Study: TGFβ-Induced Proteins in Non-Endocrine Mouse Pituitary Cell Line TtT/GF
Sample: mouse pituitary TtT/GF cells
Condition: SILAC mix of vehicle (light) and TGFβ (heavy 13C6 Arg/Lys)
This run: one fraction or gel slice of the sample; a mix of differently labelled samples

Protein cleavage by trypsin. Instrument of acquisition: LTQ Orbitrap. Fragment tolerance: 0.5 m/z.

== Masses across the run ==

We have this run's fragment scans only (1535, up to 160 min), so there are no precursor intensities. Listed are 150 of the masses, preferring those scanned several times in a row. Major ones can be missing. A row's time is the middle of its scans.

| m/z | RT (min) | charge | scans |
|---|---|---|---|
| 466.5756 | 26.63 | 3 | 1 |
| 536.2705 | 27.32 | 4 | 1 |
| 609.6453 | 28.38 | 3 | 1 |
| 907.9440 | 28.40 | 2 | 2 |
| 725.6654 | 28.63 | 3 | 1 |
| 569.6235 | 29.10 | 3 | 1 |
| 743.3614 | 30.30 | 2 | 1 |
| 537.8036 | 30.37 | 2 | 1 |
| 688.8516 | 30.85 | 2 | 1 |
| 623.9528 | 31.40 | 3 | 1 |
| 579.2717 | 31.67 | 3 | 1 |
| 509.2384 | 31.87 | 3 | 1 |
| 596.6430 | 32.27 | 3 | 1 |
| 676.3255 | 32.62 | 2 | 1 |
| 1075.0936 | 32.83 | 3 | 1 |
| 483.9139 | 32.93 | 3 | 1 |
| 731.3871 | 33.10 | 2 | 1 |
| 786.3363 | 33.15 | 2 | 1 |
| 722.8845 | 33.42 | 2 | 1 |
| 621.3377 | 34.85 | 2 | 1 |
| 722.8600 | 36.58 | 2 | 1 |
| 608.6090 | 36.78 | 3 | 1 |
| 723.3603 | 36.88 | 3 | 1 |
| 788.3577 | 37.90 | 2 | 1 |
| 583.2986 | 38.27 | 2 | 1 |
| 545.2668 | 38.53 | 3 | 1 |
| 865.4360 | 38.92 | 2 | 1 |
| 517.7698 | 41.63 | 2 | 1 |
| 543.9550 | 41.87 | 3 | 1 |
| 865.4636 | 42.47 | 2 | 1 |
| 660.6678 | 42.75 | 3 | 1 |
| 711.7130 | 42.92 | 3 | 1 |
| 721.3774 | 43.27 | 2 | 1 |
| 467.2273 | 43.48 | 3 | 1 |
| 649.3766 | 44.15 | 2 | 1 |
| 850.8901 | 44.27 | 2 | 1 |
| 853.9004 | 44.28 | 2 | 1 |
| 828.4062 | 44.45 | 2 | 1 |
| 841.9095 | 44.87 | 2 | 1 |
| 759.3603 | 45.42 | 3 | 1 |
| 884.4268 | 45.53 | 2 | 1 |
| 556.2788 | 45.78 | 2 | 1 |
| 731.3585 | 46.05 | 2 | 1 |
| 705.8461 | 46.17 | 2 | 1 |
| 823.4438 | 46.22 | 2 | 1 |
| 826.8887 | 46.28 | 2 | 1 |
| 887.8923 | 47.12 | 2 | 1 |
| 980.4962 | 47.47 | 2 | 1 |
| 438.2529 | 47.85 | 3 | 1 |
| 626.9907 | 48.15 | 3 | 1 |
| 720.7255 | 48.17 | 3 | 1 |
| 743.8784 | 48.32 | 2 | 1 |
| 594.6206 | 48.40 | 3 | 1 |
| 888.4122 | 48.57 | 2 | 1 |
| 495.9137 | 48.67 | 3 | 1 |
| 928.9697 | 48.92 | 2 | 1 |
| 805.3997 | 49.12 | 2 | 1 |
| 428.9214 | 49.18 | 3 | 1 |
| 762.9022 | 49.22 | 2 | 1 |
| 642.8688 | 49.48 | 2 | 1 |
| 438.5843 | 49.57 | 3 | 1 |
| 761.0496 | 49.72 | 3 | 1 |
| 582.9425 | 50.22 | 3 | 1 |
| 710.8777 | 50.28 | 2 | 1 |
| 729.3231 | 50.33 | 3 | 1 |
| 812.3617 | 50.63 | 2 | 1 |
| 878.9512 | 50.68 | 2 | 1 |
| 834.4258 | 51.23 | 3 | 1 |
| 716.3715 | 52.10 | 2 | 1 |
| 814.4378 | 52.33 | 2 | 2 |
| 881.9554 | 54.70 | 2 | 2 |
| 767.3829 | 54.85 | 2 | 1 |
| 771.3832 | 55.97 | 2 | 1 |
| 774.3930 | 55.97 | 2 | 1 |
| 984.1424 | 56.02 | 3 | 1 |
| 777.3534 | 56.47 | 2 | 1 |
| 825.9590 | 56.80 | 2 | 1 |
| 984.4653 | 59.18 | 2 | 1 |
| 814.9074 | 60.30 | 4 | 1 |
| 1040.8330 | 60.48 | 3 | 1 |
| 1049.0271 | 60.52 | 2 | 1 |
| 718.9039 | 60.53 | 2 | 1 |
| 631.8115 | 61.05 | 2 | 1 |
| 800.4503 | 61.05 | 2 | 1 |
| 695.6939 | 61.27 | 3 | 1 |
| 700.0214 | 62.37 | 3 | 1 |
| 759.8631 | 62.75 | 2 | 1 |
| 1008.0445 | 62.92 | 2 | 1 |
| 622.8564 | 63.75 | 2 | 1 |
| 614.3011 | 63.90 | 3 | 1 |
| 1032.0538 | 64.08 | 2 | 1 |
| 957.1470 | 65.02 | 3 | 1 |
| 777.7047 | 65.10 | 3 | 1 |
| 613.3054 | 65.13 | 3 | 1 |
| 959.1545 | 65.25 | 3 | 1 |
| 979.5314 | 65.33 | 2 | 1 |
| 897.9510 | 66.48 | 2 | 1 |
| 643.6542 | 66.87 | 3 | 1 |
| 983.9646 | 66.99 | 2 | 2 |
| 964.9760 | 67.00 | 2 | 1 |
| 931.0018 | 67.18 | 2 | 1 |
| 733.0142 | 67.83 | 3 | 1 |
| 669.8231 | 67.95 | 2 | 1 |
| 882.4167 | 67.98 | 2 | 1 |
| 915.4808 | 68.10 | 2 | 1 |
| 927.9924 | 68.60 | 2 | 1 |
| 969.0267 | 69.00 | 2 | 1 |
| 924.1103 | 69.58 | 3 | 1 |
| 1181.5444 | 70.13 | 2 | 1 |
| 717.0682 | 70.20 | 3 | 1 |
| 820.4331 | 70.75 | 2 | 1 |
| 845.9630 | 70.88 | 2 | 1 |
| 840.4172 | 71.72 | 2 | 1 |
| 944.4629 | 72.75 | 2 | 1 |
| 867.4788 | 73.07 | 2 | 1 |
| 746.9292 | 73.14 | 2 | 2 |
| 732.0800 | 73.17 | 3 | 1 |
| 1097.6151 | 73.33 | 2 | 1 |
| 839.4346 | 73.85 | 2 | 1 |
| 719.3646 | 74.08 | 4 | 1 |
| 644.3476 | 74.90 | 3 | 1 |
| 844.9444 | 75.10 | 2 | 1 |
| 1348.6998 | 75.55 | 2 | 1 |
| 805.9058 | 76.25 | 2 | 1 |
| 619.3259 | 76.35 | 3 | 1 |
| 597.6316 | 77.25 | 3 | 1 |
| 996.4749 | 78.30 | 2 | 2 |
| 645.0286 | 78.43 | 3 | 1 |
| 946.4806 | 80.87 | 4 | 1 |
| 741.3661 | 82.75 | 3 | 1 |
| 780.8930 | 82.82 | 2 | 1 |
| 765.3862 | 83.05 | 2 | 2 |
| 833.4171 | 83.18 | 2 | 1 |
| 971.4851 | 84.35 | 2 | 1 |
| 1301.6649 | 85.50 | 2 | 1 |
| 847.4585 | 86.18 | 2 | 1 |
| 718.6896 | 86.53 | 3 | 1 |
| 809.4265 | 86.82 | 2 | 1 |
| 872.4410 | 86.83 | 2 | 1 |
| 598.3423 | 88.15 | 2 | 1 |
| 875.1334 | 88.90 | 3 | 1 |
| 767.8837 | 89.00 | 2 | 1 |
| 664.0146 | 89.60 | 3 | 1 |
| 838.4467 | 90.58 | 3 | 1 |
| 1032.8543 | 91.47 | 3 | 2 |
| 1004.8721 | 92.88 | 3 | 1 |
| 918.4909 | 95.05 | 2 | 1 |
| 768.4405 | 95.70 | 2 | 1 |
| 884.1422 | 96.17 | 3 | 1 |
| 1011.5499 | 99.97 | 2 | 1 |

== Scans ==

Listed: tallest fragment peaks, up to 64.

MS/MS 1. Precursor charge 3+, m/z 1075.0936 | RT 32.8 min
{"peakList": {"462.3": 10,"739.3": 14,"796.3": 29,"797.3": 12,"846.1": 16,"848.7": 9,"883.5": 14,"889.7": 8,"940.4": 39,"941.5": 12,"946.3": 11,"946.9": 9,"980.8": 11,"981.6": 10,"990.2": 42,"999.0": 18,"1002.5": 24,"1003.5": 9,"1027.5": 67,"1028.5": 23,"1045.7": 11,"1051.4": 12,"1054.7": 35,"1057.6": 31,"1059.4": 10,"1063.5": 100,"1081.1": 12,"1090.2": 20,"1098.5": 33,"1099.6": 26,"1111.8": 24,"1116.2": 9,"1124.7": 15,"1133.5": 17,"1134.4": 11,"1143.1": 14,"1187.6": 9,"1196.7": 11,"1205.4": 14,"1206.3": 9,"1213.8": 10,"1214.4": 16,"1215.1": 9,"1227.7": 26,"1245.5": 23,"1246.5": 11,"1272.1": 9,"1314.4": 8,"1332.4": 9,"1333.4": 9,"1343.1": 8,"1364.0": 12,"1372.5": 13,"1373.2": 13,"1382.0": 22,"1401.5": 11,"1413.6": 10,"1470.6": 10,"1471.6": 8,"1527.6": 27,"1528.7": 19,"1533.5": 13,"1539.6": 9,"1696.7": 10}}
Rank 1: GGSGGSHGGGSGFGGESGGSYGGGEEASGSGGGYGGGSGK
Posterior probability: 0.99
Annotated peaks: {"b26^2": 1063.5, "y13": 1027.5, "y24^2": 990.2, "y12": 940.4, "y25^2": 1054.7, "y14": 1098.5, "y10": 796.3, "y19": 1527.6, "y14+i": 1099.6, "y15": 1227.7, "y27^2": 1111.8, "b13": 1002.5, "y13+i": 1028.5, "b16": 1245.5, "y19+i": 1528.7, "b25^2": 999.0, "b28-H2O^2": 1133.5, "y20^2": 846.1, "b30^2": 1214.4, "y11": 883.5, "y9": 739.3, "b20": 1533.5, "y12+i": 941.5, "y10+i": 797.3, "b16+i": 1246.5, "y23^2": 946.3, "b14": 1059.4, "b21": 1696.7, "y17": 1413.6, "y29^2": 1213.8, "y18": 1470.6, "y6": 462.3, "b13+i": 1003.5, "y21^2": 889.7, "y18+i": 1471.6}

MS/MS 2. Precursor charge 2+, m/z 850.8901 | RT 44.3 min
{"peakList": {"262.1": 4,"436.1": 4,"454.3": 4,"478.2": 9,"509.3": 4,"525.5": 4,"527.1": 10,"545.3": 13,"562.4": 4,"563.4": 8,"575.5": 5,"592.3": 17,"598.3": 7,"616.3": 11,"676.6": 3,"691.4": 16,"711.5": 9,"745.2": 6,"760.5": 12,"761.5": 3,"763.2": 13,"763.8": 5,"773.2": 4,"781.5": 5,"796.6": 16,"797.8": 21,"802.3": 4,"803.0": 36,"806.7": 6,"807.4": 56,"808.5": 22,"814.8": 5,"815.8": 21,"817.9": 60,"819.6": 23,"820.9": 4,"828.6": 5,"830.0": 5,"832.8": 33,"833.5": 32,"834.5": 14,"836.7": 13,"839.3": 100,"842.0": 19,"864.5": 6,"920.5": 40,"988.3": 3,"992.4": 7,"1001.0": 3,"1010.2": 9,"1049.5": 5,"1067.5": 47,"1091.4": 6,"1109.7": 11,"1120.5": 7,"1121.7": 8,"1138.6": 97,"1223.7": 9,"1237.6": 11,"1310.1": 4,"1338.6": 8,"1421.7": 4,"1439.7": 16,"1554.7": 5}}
Rank 1: TC[+57.0215]TTVAFTQVNSEDK
Posterior probability: 0.99
Annotated peaks: {"y10": 1138.6, "y9": 1067.5, "y8": 920.5, "y7": 819.6, "parent-H2O^2": 842.0, "y5": 592.3, "y6": 691.4, "b13 or y13": 1439.7, "b5-H2O": 545.3, "y11": 1237.6, "b10": 1109.7, "b6-H2O": 616.3, "b11": 1223.7, "y4": 478.2, "y13-H2O^2": 711.5, "y12": 1338.6, "b5": 563.4, "y10-NH3": 1121.7, "y10-H2O": 1120.5, "b9-H2O": 992.4, "b8-H2O": 864.5, "b7": 781.5, "y9-H2O": 1049.5, "b14": 1554.7, "a4": 436.1, "y7-NH3": 802.3}

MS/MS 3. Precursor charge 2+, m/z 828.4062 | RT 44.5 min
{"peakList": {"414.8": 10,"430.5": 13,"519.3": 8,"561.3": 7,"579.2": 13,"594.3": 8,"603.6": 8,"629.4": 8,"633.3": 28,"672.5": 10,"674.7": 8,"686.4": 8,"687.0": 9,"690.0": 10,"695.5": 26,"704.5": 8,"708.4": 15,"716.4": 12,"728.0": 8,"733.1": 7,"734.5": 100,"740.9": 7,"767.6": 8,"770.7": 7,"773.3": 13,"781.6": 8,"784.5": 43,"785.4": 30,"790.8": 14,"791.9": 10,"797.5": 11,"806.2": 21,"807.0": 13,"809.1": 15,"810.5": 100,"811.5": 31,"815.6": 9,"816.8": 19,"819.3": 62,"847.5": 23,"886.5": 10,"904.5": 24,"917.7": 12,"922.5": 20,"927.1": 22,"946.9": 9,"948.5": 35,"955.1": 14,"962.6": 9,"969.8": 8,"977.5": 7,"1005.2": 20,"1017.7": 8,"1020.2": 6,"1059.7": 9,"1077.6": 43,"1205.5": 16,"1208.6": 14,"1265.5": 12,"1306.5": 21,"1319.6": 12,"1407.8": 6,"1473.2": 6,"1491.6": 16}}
Rank 1: TFTTQETITNAETAK
Posterior probability: 0.99
Annotated peaks: {"y7": 734.5, "parent-H2O^2": 819.3, "y10": 1077.6, "y9": 948.5, "y6": 633.3, "b8-H2O": 904.5, "y8": 847.5, "y12": 1306.5, "b8": 922.5, "b14-H2O": 1491.6, "y11": 1205.5, "b6": 708.4, "b11": 1208.6, "b5": 579.2, "y7-H2O": 716.4, "b12-H2O": 1319.6, "y5": 519.3, "y11^2": 603.6, "y13^2": 704.5, "b5-H2O": 561.3, "y13": 1407.8}

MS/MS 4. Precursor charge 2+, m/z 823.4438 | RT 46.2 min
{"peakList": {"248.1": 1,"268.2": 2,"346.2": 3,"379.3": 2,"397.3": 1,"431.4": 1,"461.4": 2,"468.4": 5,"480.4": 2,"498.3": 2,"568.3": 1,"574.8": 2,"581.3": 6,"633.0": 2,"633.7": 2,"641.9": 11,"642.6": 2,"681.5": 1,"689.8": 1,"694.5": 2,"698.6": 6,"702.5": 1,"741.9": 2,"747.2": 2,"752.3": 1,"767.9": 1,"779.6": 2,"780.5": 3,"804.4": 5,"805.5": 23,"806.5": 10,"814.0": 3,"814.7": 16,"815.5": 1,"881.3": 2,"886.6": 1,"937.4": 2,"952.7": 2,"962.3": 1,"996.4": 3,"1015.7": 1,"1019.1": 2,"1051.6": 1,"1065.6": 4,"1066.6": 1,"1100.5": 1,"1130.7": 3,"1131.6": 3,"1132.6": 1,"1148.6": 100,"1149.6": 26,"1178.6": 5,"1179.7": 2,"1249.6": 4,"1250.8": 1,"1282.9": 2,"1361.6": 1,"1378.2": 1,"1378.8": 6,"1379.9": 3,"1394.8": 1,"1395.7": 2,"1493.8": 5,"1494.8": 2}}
Rank 1: YSLK[+6.0201]PNDQILAEDK[+6.0201]
Posterior probability: 0.99
Annotated peaks: {"y10": 1148.6, "y10+i": 1149.6, "y7-NH3": 805.5, "parent-H2O^2": 814.7, "y11^2": 641.9, "y7-NH3+i": 806.5, "y5": 581.3, "y12^2": 698.6, "y7-H2O": 804.4, "b10": 1178.6, "b13": 1493.8, "y4": 468.4, "b9": 1065.6, "b11": 1249.6, "y10-H2O": 1130.7, "b3-H2O": 346.2, "y11": 1282.9, "y10^2": 574.8, "y13^2": 741.9, "y2": 268.2, "y3-H2O": 379.3, "y6": 694.5, "b10+i": 1179.7, "b13+i": 1494.8, "b9+i": 1066.6, "b11+i": 1250.8}

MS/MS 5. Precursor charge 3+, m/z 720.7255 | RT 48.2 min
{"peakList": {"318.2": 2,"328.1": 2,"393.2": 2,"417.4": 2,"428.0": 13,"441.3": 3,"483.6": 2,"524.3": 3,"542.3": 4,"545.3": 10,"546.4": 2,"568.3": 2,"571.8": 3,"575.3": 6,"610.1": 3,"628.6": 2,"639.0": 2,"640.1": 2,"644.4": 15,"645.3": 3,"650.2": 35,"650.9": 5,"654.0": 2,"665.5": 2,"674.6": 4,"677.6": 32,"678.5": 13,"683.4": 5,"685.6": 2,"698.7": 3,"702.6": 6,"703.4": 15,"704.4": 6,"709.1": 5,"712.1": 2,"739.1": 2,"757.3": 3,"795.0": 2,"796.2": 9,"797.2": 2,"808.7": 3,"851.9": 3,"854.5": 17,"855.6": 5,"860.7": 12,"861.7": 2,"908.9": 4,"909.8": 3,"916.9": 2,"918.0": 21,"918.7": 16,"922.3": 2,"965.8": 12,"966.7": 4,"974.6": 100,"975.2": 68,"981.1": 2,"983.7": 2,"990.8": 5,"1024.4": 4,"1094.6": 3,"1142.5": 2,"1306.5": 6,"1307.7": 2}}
Rank 1: LVLDENEETK[+6.0201]EPLVQVHR[+6.0201]
Posterior probability: 0.99
Annotated peaks: {"y16^2": 974.6, "y16^3": 650.2, "y15^2": 918.0, "y7": 854.5, "y5": 644.4, "y7^2": 428.0, "y14^2": 860.7, "y16-H2O^2 or y16-NH3^2": 965.8, "y4": 545.3, "y13^2": 796.2, "b11": 1306.5, "b12^2": 702.6, "b17^2": 990.8, "y7+i": 855.6, "y17^2": 1024.4, "y11^2": 674.6, "y6": 757.3, "y5+i": 645.3, "b4": 441.3, "y10^2": 610.1, "b14^2": 808.7, "y8": 983.7, "b11+i": 1307.7, "y3": 417.4, "y4+i": 546.4, "y2": 318.2}

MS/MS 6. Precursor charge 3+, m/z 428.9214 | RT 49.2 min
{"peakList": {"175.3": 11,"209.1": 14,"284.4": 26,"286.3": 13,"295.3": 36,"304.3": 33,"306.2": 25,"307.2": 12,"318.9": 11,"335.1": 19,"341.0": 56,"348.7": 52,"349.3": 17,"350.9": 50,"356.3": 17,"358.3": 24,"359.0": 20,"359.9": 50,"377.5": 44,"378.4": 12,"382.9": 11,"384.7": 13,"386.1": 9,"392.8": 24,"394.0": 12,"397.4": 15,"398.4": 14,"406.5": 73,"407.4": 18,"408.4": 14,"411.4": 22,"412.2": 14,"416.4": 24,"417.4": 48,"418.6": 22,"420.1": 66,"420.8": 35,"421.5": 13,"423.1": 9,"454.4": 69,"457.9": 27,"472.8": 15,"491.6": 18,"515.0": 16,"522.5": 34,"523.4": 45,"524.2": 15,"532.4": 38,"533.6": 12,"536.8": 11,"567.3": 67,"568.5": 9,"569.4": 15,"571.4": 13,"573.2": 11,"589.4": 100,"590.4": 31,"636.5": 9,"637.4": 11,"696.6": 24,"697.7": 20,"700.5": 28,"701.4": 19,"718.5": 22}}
Rank 1: KLVIIEGDLER
Posterior probability: 0.99
Annotated peaks: {"y5": 589.4, "b4": 454.4, "b6^2": 348.7, "y6^2": 359.9, "y3": 417.4, "b7^2": 377.5, "y4": 532.4, "y5^2": 295.3, "y9^2": 522.5, "y2": 304.3, "y5+i": 590.4, "b5^2": 284.4, "b6": 696.6, "y7^2": 416.4, "y6": 718.5, "b9^2": 491.6, "y8^2": 472.8, "y2-H2O or y5-H2O^2": 286.3, "y4+i": 533.6, "y1": 175.3}

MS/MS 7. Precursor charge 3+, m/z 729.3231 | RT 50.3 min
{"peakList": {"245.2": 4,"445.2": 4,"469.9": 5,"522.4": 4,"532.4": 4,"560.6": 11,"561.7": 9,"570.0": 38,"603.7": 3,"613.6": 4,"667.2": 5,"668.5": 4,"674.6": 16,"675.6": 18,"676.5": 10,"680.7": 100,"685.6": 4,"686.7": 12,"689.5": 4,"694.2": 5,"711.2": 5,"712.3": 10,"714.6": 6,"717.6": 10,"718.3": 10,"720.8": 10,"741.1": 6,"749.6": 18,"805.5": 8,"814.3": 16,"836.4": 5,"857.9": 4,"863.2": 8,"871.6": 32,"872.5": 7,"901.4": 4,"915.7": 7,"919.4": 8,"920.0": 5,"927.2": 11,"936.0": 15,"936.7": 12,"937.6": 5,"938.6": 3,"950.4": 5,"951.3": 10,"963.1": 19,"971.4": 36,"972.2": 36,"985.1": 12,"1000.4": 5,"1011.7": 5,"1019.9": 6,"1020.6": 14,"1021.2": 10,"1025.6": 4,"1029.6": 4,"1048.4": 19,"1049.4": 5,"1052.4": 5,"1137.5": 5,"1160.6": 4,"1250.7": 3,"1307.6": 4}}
Rank 1: FPAEDEFPDLSSHNNHMAK
Posterior probability: 0.99
Annotated peaks: {"y18^3 or b18^3": 680.7, "y10^2": 570.0, "y17^2": 971.4, "y15^2": 871.6, "b9": 1048.4, "y12^2": 675.6, "y13^2": 749.6, "y14^2": 814.3, "y16^2": 936.0, "b17^2": 985.1, "y16-H2O^2": 927.2, "b16^2": 919.4, "y18^2": 1019.9, "y8^2": 469.9, "b9+i": 1049.4, "b7": 836.4, "y9": 1025.6, "b4": 445.2, "b12^2": 668.5, "b2": 245.2}

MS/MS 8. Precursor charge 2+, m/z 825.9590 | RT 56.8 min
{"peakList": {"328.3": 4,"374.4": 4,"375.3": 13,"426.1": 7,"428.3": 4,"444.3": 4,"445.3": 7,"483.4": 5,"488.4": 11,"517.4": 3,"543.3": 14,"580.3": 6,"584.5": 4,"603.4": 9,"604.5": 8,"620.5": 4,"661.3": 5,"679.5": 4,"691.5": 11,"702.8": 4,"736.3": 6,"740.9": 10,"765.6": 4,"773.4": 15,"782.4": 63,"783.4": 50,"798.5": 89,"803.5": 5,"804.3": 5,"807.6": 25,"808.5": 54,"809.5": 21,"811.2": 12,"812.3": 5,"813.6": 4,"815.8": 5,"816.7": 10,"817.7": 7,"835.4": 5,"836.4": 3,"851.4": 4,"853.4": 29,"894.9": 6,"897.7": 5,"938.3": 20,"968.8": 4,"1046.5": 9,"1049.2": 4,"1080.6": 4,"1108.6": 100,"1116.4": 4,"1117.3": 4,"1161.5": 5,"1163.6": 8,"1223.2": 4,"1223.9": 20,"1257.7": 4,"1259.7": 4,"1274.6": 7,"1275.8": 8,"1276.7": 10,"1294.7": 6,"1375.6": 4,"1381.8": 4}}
Rank 1: VAVSADPNVPNVIVTR
Posterior probability: 0.99
Annotated peaks: {"y10": 1108.6, "y7": 798.5, "b9": 853.4, "b6": 543.3, "y3": 375.3, "y4": 488.4, "y13^2": 691.5, "y14^2": 740.9, "b13": 1276.7, "y11-H2O^2": 603.4, "b11-H2O": 1046.5, "b12": 1163.6, "b8-H2O": 736.3, "y12": 1294.7, "y8": 897.7, "b9-H2O": 835.4, "b5": 428.3, "y13": 1381.8, "b13-NH3": 1259.7}

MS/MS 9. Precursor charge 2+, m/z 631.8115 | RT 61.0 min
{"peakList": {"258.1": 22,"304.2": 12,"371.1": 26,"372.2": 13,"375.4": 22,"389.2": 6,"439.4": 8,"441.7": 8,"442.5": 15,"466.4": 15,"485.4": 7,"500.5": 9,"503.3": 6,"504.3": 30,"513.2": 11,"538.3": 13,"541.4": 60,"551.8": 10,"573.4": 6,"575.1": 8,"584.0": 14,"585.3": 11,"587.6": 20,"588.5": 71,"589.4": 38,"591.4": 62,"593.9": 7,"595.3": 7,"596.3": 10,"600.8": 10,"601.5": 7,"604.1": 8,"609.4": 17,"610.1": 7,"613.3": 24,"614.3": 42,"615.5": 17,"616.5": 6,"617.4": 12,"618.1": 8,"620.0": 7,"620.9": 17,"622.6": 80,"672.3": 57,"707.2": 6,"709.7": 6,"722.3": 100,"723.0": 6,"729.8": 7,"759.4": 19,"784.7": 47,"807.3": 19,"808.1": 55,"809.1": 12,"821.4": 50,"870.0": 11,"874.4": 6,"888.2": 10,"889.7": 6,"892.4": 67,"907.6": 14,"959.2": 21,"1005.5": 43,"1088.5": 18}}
Rank 1: AWIAVMSEAER
Posterior probability: 0.99
Annotated peaks: {"y6": 722.3, "parent-H2O^2": 622.6, "y8": 892.4, "y5": 591.4, "b5": 541.4, "b6": 672.3, "y7": 821.4, "y9": 1005.5, "y4": 504.3, "b3": 371.1, "b2": 258.1, "y3": 375.4, "b7": 759.4, "b10": 1088.5, "b4": 442.5, "y2": 304.2, "y10^2": 596.3, "y9^2": 503.3, "y8-H2O": 874.4, "y5-H2O": 573.4}

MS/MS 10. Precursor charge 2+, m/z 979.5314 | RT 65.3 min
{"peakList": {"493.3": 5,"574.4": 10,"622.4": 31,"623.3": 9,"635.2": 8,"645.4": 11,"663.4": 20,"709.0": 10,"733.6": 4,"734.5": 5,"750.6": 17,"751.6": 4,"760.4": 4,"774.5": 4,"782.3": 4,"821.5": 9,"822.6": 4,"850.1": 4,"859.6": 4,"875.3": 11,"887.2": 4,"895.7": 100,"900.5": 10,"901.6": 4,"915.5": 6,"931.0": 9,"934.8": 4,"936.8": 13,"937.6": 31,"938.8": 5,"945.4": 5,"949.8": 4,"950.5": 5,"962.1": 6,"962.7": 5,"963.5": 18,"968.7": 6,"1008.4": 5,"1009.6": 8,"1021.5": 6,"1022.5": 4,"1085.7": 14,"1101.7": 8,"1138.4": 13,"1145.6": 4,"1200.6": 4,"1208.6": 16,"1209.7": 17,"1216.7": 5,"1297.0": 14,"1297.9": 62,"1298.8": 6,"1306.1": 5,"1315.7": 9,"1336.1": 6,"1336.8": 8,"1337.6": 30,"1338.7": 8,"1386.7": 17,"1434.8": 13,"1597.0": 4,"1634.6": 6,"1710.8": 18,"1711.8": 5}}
Rank 1: ALQAAIQQLAEAQPEATAK[+6.0201]
Posterior probability: 0.60
Runners-up: another sequence or form (confidence 0.40)
Annotated peaks: {"b9": 937.6, "y6": 622.4, "y7": 750.6, "b12": 1208.6, "y6+i": 623.3, "y8": 821.5, "b13": 1336.8, "y10": 1021.5, "y9": 950.5, "y7+i": 751.6, "y10+i": 1022.5, "y8+i": 822.6}

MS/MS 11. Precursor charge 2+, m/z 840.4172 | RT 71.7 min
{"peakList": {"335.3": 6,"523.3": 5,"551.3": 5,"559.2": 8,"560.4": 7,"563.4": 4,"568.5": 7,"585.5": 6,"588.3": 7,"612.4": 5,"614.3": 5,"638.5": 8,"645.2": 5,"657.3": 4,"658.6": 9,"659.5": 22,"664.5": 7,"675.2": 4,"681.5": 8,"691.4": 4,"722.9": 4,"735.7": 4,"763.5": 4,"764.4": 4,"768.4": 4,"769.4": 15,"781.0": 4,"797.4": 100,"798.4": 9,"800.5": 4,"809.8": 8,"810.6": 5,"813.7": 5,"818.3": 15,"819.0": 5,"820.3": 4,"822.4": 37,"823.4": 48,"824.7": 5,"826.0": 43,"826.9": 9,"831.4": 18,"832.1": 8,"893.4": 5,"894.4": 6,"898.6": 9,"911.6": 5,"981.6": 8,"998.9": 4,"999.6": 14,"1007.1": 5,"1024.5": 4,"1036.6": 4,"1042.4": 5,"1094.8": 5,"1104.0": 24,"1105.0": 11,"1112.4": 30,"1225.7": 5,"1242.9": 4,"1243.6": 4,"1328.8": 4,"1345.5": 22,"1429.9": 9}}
Rank 1: VINQILTEMDGMSTK
Posterior probability: 0.99
Annotated peaks: {"y10": 1112.4, "b12": 1345.5, "parent-H2O^2": 831.4, "y7": 769.4, "y9": 999.6, "y8": 898.6, "y9-H2O": 981.6, "y6": 638.5, "b6": 681.5, "b6-NH3": 664.5, "b5": 568.5, "b8-NH3": 894.4, "y3": 335.3, "b8": 911.6, "b5-NH3": 551.3, "y11": 1225.7, "y5": 523.3, "b7-H2O": 764.4, "b9-H2O": 1024.5}

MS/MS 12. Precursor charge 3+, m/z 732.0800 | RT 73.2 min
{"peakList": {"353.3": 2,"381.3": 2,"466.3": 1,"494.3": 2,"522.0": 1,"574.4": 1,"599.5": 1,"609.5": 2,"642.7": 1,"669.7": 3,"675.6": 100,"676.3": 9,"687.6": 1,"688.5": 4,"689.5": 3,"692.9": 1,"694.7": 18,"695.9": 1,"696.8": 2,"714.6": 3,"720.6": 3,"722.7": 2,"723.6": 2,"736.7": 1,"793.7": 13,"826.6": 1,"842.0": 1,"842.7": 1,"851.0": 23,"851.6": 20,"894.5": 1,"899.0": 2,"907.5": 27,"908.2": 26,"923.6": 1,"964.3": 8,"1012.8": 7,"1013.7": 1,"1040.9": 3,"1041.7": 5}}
Rank 1: IGPILDNSTLQSEVKPILEK
Posterior probability: 0.99
Annotated peaks: {"y18^3": 675.6, "y16^2": 907.5, "y15^2": 851.0, "y19^3": 694.7, "y14^2": 793.7, "y17^2": 964.3, "y18^2": 1012.8, "b5": 494.3, "b7": 723.6}

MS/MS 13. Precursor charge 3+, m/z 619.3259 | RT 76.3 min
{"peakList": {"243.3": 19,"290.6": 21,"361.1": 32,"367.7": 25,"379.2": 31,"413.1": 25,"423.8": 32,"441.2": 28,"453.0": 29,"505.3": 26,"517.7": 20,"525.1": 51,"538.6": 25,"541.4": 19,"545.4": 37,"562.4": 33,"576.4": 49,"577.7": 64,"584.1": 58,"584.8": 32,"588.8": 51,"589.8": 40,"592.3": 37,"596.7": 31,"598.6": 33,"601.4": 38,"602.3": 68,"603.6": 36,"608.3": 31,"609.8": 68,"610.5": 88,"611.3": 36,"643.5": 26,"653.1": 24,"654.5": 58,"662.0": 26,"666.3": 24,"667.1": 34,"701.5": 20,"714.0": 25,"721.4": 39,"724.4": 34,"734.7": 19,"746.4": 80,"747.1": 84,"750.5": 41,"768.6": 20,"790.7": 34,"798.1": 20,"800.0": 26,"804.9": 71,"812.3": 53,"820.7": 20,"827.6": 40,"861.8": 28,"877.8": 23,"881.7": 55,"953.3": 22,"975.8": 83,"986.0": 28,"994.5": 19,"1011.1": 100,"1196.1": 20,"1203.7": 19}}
Rank 1: AHLLAQVIENLEC[+57.0215]DPK[+6.0201]
Posterior probability: 0.99
Annotated peaks: {"b9": 975.8, "b13^2": 746.4, "b11^2": 602.3, "y5": 654.5, "y7": 881.7, "b10^2": 545.4, "y9^2": 562.4, "b8^2": 423.8, "b7^2": 367.7}

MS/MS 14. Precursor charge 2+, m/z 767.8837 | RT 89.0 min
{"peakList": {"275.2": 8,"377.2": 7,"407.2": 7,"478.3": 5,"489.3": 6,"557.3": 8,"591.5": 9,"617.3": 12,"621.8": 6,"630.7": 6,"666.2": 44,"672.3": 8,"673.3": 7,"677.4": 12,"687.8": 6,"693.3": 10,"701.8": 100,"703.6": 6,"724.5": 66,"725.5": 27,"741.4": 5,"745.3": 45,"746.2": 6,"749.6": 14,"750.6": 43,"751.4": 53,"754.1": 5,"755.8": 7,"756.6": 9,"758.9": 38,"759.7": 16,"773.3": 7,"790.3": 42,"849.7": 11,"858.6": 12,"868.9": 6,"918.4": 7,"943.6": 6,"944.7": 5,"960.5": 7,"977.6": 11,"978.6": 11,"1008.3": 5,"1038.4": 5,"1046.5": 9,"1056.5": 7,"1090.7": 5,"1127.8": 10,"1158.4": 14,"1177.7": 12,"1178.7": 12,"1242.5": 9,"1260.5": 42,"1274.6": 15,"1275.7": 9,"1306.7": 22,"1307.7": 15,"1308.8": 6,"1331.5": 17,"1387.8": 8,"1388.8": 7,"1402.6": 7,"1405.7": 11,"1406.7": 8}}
Rank 1: NYVNWIQQTIAAN
Posterior probability: 0.99
Annotated peaks: {"y7": 745.3, "b10": 1260.5, "b6": 790.3, "parent-H2O^2": 758.9, "b11": 1331.5, "y10": 1158.4, "y8": 858.6, "b5": 677.4, "y6": 617.3, "b10-H2O": 1242.5, "b8": 1046.5, "y3": 275.2, "b7": 918.4, "b3": 377.2, "b6-NH3": 773.3, "y7+i": 746.2, "y5": 489.3}

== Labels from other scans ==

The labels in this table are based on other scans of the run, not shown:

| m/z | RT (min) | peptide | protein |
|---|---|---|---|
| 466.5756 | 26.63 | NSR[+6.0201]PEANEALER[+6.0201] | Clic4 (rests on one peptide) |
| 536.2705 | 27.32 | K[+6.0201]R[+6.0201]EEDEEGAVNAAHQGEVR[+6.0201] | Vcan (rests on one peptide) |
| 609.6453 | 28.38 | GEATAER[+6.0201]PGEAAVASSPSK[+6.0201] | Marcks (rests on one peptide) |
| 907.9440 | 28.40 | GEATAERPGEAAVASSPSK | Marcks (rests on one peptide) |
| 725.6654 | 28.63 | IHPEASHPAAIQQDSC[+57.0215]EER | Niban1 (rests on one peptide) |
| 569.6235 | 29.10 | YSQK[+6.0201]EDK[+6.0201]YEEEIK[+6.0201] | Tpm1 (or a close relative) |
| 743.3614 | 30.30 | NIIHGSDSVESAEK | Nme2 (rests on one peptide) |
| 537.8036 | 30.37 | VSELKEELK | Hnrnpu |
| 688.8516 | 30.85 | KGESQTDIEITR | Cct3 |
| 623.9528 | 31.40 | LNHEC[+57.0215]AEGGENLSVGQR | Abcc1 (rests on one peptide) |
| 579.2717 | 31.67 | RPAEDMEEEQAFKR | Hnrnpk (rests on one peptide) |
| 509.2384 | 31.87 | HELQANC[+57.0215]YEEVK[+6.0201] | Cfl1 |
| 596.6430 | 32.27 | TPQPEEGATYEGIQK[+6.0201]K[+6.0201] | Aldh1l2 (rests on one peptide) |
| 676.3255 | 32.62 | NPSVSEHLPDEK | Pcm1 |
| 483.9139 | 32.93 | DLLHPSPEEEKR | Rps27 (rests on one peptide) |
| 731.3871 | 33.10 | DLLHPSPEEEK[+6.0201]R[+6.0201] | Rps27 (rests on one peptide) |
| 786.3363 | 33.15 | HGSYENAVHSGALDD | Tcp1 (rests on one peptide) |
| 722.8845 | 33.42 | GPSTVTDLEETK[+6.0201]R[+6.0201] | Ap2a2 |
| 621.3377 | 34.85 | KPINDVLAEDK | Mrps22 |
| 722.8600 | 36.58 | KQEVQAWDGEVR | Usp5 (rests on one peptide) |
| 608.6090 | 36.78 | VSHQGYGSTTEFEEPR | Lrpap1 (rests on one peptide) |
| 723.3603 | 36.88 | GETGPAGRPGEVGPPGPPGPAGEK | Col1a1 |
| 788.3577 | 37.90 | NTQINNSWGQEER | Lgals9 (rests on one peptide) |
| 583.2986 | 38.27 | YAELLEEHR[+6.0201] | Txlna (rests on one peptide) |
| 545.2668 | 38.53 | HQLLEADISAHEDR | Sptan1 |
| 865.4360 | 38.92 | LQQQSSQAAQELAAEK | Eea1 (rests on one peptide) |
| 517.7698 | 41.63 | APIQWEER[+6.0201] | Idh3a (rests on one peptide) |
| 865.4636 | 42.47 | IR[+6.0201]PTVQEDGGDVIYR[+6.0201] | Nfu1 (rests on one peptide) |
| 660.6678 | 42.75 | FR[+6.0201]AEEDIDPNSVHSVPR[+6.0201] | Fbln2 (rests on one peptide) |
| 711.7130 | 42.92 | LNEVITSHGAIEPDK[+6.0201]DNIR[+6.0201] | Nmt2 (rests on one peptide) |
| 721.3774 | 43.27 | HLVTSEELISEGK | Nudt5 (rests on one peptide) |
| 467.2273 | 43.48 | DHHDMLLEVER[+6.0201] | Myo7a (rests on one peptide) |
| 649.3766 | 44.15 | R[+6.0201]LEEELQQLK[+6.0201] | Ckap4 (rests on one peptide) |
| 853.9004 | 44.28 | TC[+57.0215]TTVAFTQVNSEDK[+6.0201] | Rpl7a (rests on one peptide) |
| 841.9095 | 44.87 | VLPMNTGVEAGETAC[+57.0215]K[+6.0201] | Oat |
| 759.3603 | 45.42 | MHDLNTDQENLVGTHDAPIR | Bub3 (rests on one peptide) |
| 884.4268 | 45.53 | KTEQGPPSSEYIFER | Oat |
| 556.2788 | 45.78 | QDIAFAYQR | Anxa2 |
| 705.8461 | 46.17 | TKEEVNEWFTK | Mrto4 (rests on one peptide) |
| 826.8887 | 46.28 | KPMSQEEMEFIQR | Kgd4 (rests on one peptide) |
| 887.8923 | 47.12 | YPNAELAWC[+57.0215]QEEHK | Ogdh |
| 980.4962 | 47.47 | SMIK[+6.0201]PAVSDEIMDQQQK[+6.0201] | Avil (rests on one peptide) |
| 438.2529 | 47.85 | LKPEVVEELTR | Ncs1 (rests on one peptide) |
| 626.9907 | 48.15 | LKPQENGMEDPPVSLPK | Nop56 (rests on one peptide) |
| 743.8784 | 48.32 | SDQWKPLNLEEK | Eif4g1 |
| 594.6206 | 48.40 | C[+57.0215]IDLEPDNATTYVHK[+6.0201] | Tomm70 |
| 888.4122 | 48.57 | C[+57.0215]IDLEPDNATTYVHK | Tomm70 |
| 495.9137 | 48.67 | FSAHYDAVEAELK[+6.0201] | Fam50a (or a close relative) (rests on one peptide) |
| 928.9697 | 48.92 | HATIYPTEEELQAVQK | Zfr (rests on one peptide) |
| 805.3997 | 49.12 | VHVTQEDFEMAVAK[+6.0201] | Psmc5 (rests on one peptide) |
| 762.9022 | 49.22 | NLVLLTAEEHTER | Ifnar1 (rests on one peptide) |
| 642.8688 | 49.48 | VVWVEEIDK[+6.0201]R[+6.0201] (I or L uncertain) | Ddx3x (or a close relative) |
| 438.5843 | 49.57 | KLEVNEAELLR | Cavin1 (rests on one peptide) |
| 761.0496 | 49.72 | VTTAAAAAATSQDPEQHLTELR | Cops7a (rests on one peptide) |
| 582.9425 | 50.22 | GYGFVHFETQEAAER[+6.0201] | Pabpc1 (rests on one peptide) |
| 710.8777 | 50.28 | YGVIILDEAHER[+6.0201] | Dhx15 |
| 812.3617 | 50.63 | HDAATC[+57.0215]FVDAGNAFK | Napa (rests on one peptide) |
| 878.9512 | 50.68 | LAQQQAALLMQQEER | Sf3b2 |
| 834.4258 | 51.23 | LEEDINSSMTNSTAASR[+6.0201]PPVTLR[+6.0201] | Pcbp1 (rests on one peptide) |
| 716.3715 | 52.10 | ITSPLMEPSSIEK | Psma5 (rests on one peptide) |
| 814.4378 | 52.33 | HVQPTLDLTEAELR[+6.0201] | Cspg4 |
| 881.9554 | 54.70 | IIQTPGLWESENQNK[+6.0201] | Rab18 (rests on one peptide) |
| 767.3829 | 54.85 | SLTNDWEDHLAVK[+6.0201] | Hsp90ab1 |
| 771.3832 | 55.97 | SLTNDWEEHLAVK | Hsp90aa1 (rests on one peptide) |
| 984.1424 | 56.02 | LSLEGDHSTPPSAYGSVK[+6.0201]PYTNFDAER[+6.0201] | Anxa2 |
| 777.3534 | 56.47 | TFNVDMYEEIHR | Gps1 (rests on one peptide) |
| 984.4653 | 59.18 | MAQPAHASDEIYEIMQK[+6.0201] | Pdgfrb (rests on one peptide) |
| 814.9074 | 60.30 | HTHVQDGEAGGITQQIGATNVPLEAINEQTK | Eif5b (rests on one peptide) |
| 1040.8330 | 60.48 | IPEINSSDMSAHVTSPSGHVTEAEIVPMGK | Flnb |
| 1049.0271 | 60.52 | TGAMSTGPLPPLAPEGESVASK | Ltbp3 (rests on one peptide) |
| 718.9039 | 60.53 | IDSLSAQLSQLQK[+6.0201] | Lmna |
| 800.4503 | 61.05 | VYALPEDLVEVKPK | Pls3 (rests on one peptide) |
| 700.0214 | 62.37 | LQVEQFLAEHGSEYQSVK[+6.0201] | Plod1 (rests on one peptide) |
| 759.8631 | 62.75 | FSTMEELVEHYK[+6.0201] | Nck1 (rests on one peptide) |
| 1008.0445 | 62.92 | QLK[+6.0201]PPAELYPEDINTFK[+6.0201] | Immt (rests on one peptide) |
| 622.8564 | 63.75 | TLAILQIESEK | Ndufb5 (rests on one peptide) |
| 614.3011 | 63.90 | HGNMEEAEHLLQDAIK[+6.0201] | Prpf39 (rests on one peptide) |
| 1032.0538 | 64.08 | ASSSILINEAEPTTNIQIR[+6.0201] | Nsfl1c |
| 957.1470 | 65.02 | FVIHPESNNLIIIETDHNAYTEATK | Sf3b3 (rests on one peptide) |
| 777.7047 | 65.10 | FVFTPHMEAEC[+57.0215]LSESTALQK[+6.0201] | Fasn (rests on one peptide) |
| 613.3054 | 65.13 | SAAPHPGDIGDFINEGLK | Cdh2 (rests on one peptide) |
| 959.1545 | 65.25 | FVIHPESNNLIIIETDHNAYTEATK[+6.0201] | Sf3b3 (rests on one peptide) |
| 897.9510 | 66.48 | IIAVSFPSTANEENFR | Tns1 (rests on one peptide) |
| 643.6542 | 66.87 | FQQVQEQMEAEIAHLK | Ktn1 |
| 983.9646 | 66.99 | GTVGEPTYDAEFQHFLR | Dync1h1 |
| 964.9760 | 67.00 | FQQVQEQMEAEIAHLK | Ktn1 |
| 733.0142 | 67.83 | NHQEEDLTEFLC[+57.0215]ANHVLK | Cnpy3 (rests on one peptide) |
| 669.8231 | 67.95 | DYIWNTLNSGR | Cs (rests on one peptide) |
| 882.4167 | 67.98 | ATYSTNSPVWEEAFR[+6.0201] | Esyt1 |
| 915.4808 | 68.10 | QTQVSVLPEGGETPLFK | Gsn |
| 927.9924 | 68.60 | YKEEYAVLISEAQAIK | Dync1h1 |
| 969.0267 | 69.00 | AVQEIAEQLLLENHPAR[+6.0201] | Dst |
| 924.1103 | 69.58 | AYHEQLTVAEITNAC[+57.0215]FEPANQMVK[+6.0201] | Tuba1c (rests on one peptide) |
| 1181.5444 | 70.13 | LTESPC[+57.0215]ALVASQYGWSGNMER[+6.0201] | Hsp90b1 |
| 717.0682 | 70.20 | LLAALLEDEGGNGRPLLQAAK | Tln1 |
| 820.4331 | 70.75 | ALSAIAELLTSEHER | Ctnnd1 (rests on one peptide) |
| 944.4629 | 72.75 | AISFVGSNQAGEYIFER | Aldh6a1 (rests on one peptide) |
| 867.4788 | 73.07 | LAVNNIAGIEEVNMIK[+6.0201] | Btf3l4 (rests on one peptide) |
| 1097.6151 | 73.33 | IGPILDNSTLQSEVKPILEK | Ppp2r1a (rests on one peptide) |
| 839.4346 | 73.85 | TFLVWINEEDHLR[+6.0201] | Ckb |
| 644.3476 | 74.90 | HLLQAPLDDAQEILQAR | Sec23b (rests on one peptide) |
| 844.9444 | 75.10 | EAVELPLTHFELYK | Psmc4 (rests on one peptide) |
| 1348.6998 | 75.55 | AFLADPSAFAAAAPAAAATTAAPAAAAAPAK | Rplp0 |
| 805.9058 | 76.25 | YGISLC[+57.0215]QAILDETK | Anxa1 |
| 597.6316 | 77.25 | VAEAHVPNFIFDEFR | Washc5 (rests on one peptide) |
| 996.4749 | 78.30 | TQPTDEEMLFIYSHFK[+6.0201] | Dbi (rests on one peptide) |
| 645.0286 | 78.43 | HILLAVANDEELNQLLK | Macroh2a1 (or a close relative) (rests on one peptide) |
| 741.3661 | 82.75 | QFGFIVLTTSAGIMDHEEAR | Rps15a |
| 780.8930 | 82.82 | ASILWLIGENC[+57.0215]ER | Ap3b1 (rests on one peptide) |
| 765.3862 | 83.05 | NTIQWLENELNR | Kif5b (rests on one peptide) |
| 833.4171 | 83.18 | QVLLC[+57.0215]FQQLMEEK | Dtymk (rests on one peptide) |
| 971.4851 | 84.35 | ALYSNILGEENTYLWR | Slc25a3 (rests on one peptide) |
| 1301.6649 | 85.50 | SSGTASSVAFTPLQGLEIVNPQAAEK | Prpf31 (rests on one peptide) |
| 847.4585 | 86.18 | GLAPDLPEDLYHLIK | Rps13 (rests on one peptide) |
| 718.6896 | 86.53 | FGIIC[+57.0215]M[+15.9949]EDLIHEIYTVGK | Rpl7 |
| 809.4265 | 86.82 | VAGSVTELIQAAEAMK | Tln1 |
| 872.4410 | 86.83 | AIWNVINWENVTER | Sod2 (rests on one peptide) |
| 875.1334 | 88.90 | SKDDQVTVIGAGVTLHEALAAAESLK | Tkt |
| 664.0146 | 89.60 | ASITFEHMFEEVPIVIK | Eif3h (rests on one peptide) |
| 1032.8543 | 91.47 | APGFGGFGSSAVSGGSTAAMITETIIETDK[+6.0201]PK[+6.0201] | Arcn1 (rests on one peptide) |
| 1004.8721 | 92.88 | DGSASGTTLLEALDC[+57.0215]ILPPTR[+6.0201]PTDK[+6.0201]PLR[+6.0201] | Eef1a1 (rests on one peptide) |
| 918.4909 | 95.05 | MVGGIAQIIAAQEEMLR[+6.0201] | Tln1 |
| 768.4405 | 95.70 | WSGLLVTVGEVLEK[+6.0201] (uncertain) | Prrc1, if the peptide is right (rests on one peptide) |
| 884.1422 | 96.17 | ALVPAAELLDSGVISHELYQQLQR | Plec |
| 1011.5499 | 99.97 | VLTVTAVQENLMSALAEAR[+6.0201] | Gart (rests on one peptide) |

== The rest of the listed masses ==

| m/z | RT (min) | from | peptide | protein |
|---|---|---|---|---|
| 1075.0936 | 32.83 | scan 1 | GGSGGSHGGGSGFGGESGGSYGGGEEASGSGGGYGGGSGK | KRT9 of Homo sapiens (or a close relative), a contaminant |
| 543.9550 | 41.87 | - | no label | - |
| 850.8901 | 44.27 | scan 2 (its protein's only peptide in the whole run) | TC[+57.0215]TTVAFTQVNSEDK | Rpl7a (rests on one peptide) |
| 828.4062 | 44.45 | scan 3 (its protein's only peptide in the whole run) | TFTTQETITNAETAK | Gpi (rests on one peptide) |
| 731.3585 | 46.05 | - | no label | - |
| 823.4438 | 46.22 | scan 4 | YSLK[+6.0201]PNDQILAEDK[+6.0201] | Adk |
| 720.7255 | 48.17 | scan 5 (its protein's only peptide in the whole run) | LVLDENEETK[+6.0201]EPLVQVHR[+6.0201] | Atrx (rests on one peptide) |
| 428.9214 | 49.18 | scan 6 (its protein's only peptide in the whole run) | KLVIIEGDLER | Tpm3 (rests on one peptide) |
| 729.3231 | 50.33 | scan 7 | FPAEDEFPDLSSHNNHMAK | Ckb |
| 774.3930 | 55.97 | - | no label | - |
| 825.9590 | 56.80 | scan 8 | VAVSADPNVPNVIVTR | Arhgdia |
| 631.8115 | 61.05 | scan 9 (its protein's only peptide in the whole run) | AWIAVMSEAER | Pacsin2 (rests on one peptide) |
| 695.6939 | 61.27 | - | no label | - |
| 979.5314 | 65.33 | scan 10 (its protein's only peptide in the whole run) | ALQAAIQQLAEAQPEATAK[+6.0201] (uncertain) | Gcn1, if the peptide is right (rests on one peptide) |
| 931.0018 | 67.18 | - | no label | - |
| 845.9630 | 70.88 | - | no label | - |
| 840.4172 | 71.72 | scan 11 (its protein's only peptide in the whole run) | VINQILTEMDGMSTK | Vcp (rests on one peptide) |
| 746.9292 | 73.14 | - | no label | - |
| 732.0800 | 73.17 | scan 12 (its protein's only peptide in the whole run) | IGPILDNSTLQSEVKPILEK | Ppp2r1a (rests on one peptide) |
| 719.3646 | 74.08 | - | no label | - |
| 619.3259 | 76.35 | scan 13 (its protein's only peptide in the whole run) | AHLLAQVIENLEC[+57.0215]DPK[+6.0201] | Dcps (rests on one peptide) |
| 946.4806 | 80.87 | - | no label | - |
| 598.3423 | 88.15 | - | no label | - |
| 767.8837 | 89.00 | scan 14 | NYVNWIQQTIAAN | Trypsin (P00761) of Sus scrofa, a contaminant |
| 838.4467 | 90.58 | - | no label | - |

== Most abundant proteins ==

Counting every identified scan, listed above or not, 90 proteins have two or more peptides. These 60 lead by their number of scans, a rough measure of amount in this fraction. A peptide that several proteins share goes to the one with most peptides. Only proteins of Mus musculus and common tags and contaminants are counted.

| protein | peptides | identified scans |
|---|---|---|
| Actin, cytoplasmic 2 (Actg1, P63260) (or a close relative) | 4 | 144 |
| Vimentin (Vim, P20152) | 5 | 63 |
| Plectin (Plec, Q9QXS1) | 14 | 23 |
| Filamin-A (Flna, Q8BTM8) | 5 | 14 |
| Talin-1 (Tln1, P26039) | 6 | 13 |
| Myosin-9 (Myh9, Q8VDD5) | 6 | 10 |
| Serpin H1 (Serpinh1, P19324) | 3 | 10 |
| Cytoplasmic dynein 1 heavy chain 1 (Dync1h1, Q9JHU4) | 5 | 9 |
| Fibronectin (Fn1, P11276) | 6 | 8 |
| Kinectin 1 (Ktn1, F8VQC7) | 4 | 7 |
| Tubulin alpha-1A chain (Tuba1a, P68369) (or a close relative) | 2 | 7 |
| Endoplasmin (Hsp90b1, P08113) | 4 | 6 |
| Filamin-B (Flnb, Q80X90) | 4 | 6 |
| Bifunctional glutamate/proline--tRNA ligase (Eprs1, Q8CGC7) | 4 | 6 |
| Spectrin alpha chain, non-erythrocytic 1 (Sptan1, P16546) | 4 | 6 |
| Small ribosomal subunit protein uS8 (Rps15a, P62245) | 2 | 6 |
| Band 4.1-like protein 2 (Epb41l2, O70318) | 2 | 6 |
| AP-2 complex subunit beta (Ap2b1, Q9DBG3) | 2 | 6 |
| Protein-glutamine gamma-glutamyltransferase 2 (Tgm2, P21981) | 2 | 6 |
| Prelamin-A/C (Lmna, P48678) | 4 | 5 |
| Heat shock protein HSP 90-beta (Hsp90ab1, P11499) | 4 | 5 |
| Heat shock cognate 71 kDa protein (Hspa8, P63017) | 4 | 5 |
| Alpha-actinin-4 (Actn4, P57780) | 4 | 5 |
| AP-2 complex subunit alpha-2 (Ap2a2, P17427) | 3 | 5 |
| Splicing factor 3B subunit 2 (Sf3b2, Q3UJB0) | 3 | 5 |
| Mitochondrial import receptor subunit TOM70 (Tomm70, Q9CZW5) | 3 | 5 |
| Annexin A2 (Anxa2, P07356) | 3 | 5 |
| ATP-dependent RNA helicase DHX15 (Dhx15, O35286) | 2 | 5 |
| Cofilin-1 (Cfl1, P18760) | 2 | 5 |
| Transketolase (Tkt, P40142) | 2 | 5 |
| Adenosine kinase (Adk, P55264) | 2 | 5 |
| NSFL1 cofactor p47 (Nsfl1c, Q9CZ44) | 2 | 5 |
| Golgi integral membrane protein 4 (Golim4, D3YVW2) | 2 | 5 |
| Nestin (Nes, Q6P5H2) | 3 | 4 |
| Actin, aortic smooth muscle (Acta2, P62737) (or a close relative) | 3 | 4 |
| 2-oxoglutarate dehydrogenase complex component E1 (Ogdh, Q60597) | 3 | 4 |
| Annexin A1 (Anxa1, P10107) | 3 | 4 |
| ELAV-like protein 1 (Elavl1, P70372) | 3 | 4 |
| Large ribosomal subunit protein uL10 (Rplp0, P14869) | 3 | 4 |
| Trypsin (P00761, Sus scrofa), a common contaminant | 3 | 4 |
| Endoplasmic reticulum resident protein 44 (Erp44, Q9D1Q6) | 2 | 4 |
| Band 4.1-like protein 1 (Epb41l1, Q9Z2H5) | 2 | 4 |
| Ornithine aminotransferase, mitochondrial (Oat, P29758) | 2 | 4 |
| Coatomer subunit gamma-1 (Copg1, Q9QZE5) | 2 | 4 |
| 26S proteasome non-ATPase regulatory subunit 2 (Psmd2, Q8VDM4) | 2 | 4 |
| Tropomyosin alpha-1 chain (Tpm1, P58771) | 2 | 4 |
| Dystonin (Dst, Q91ZU6) | 2 | 4 |
| Eukaryotic translation initiation factor 4 gamma 1 (Eif4g1, Q6NZJ6) | 2 | 4 |
| ATP-dependent RNA helicase DDX3X (Ddx3x, Q62167) (or a close relative) | 2 | 4 |
| Chondroitin sulfate proteoglycan 4 (Cspg4, Q8VHY0) | 2 | 4 |
| Heat shock 70 kDa protein 4 (Hspa4, Q61316) | 2 | 4 |
| Ubiquitin carboxyl-terminal hydrolase 47 (Usp47, Q8BY87) | 2 | 4 |
| Spectrin beta chain, non-erythrocytic 1 (Sptbn1, Q62261) | 3 | 3 |
| Keratin, type I cytoskeletal 9 (KRT9, P35527, Homo sapiens), a common contaminant | 3 | 3 |
| Tubulin beta-4B chain (Tubb4b, P68372) (or a close relative) | 2 | 3 |
| Gelsolin (Gsn, P13020) | 2 | 3 |
| Creatine kinase B-type (Ckb, Q04447) | 2 | 3 |
| Small ribosomal subunit protein mS22 (Mrps22, Q9CXW2) | 2 | 3 |
| Extended synaptotagmin-1 (Esyt1, Q3U7R1) | 2 | 3 |
| Rho GDP-dissociation inhibitor 1 (Arhgdia, Q99PT1) | 2 | 3 |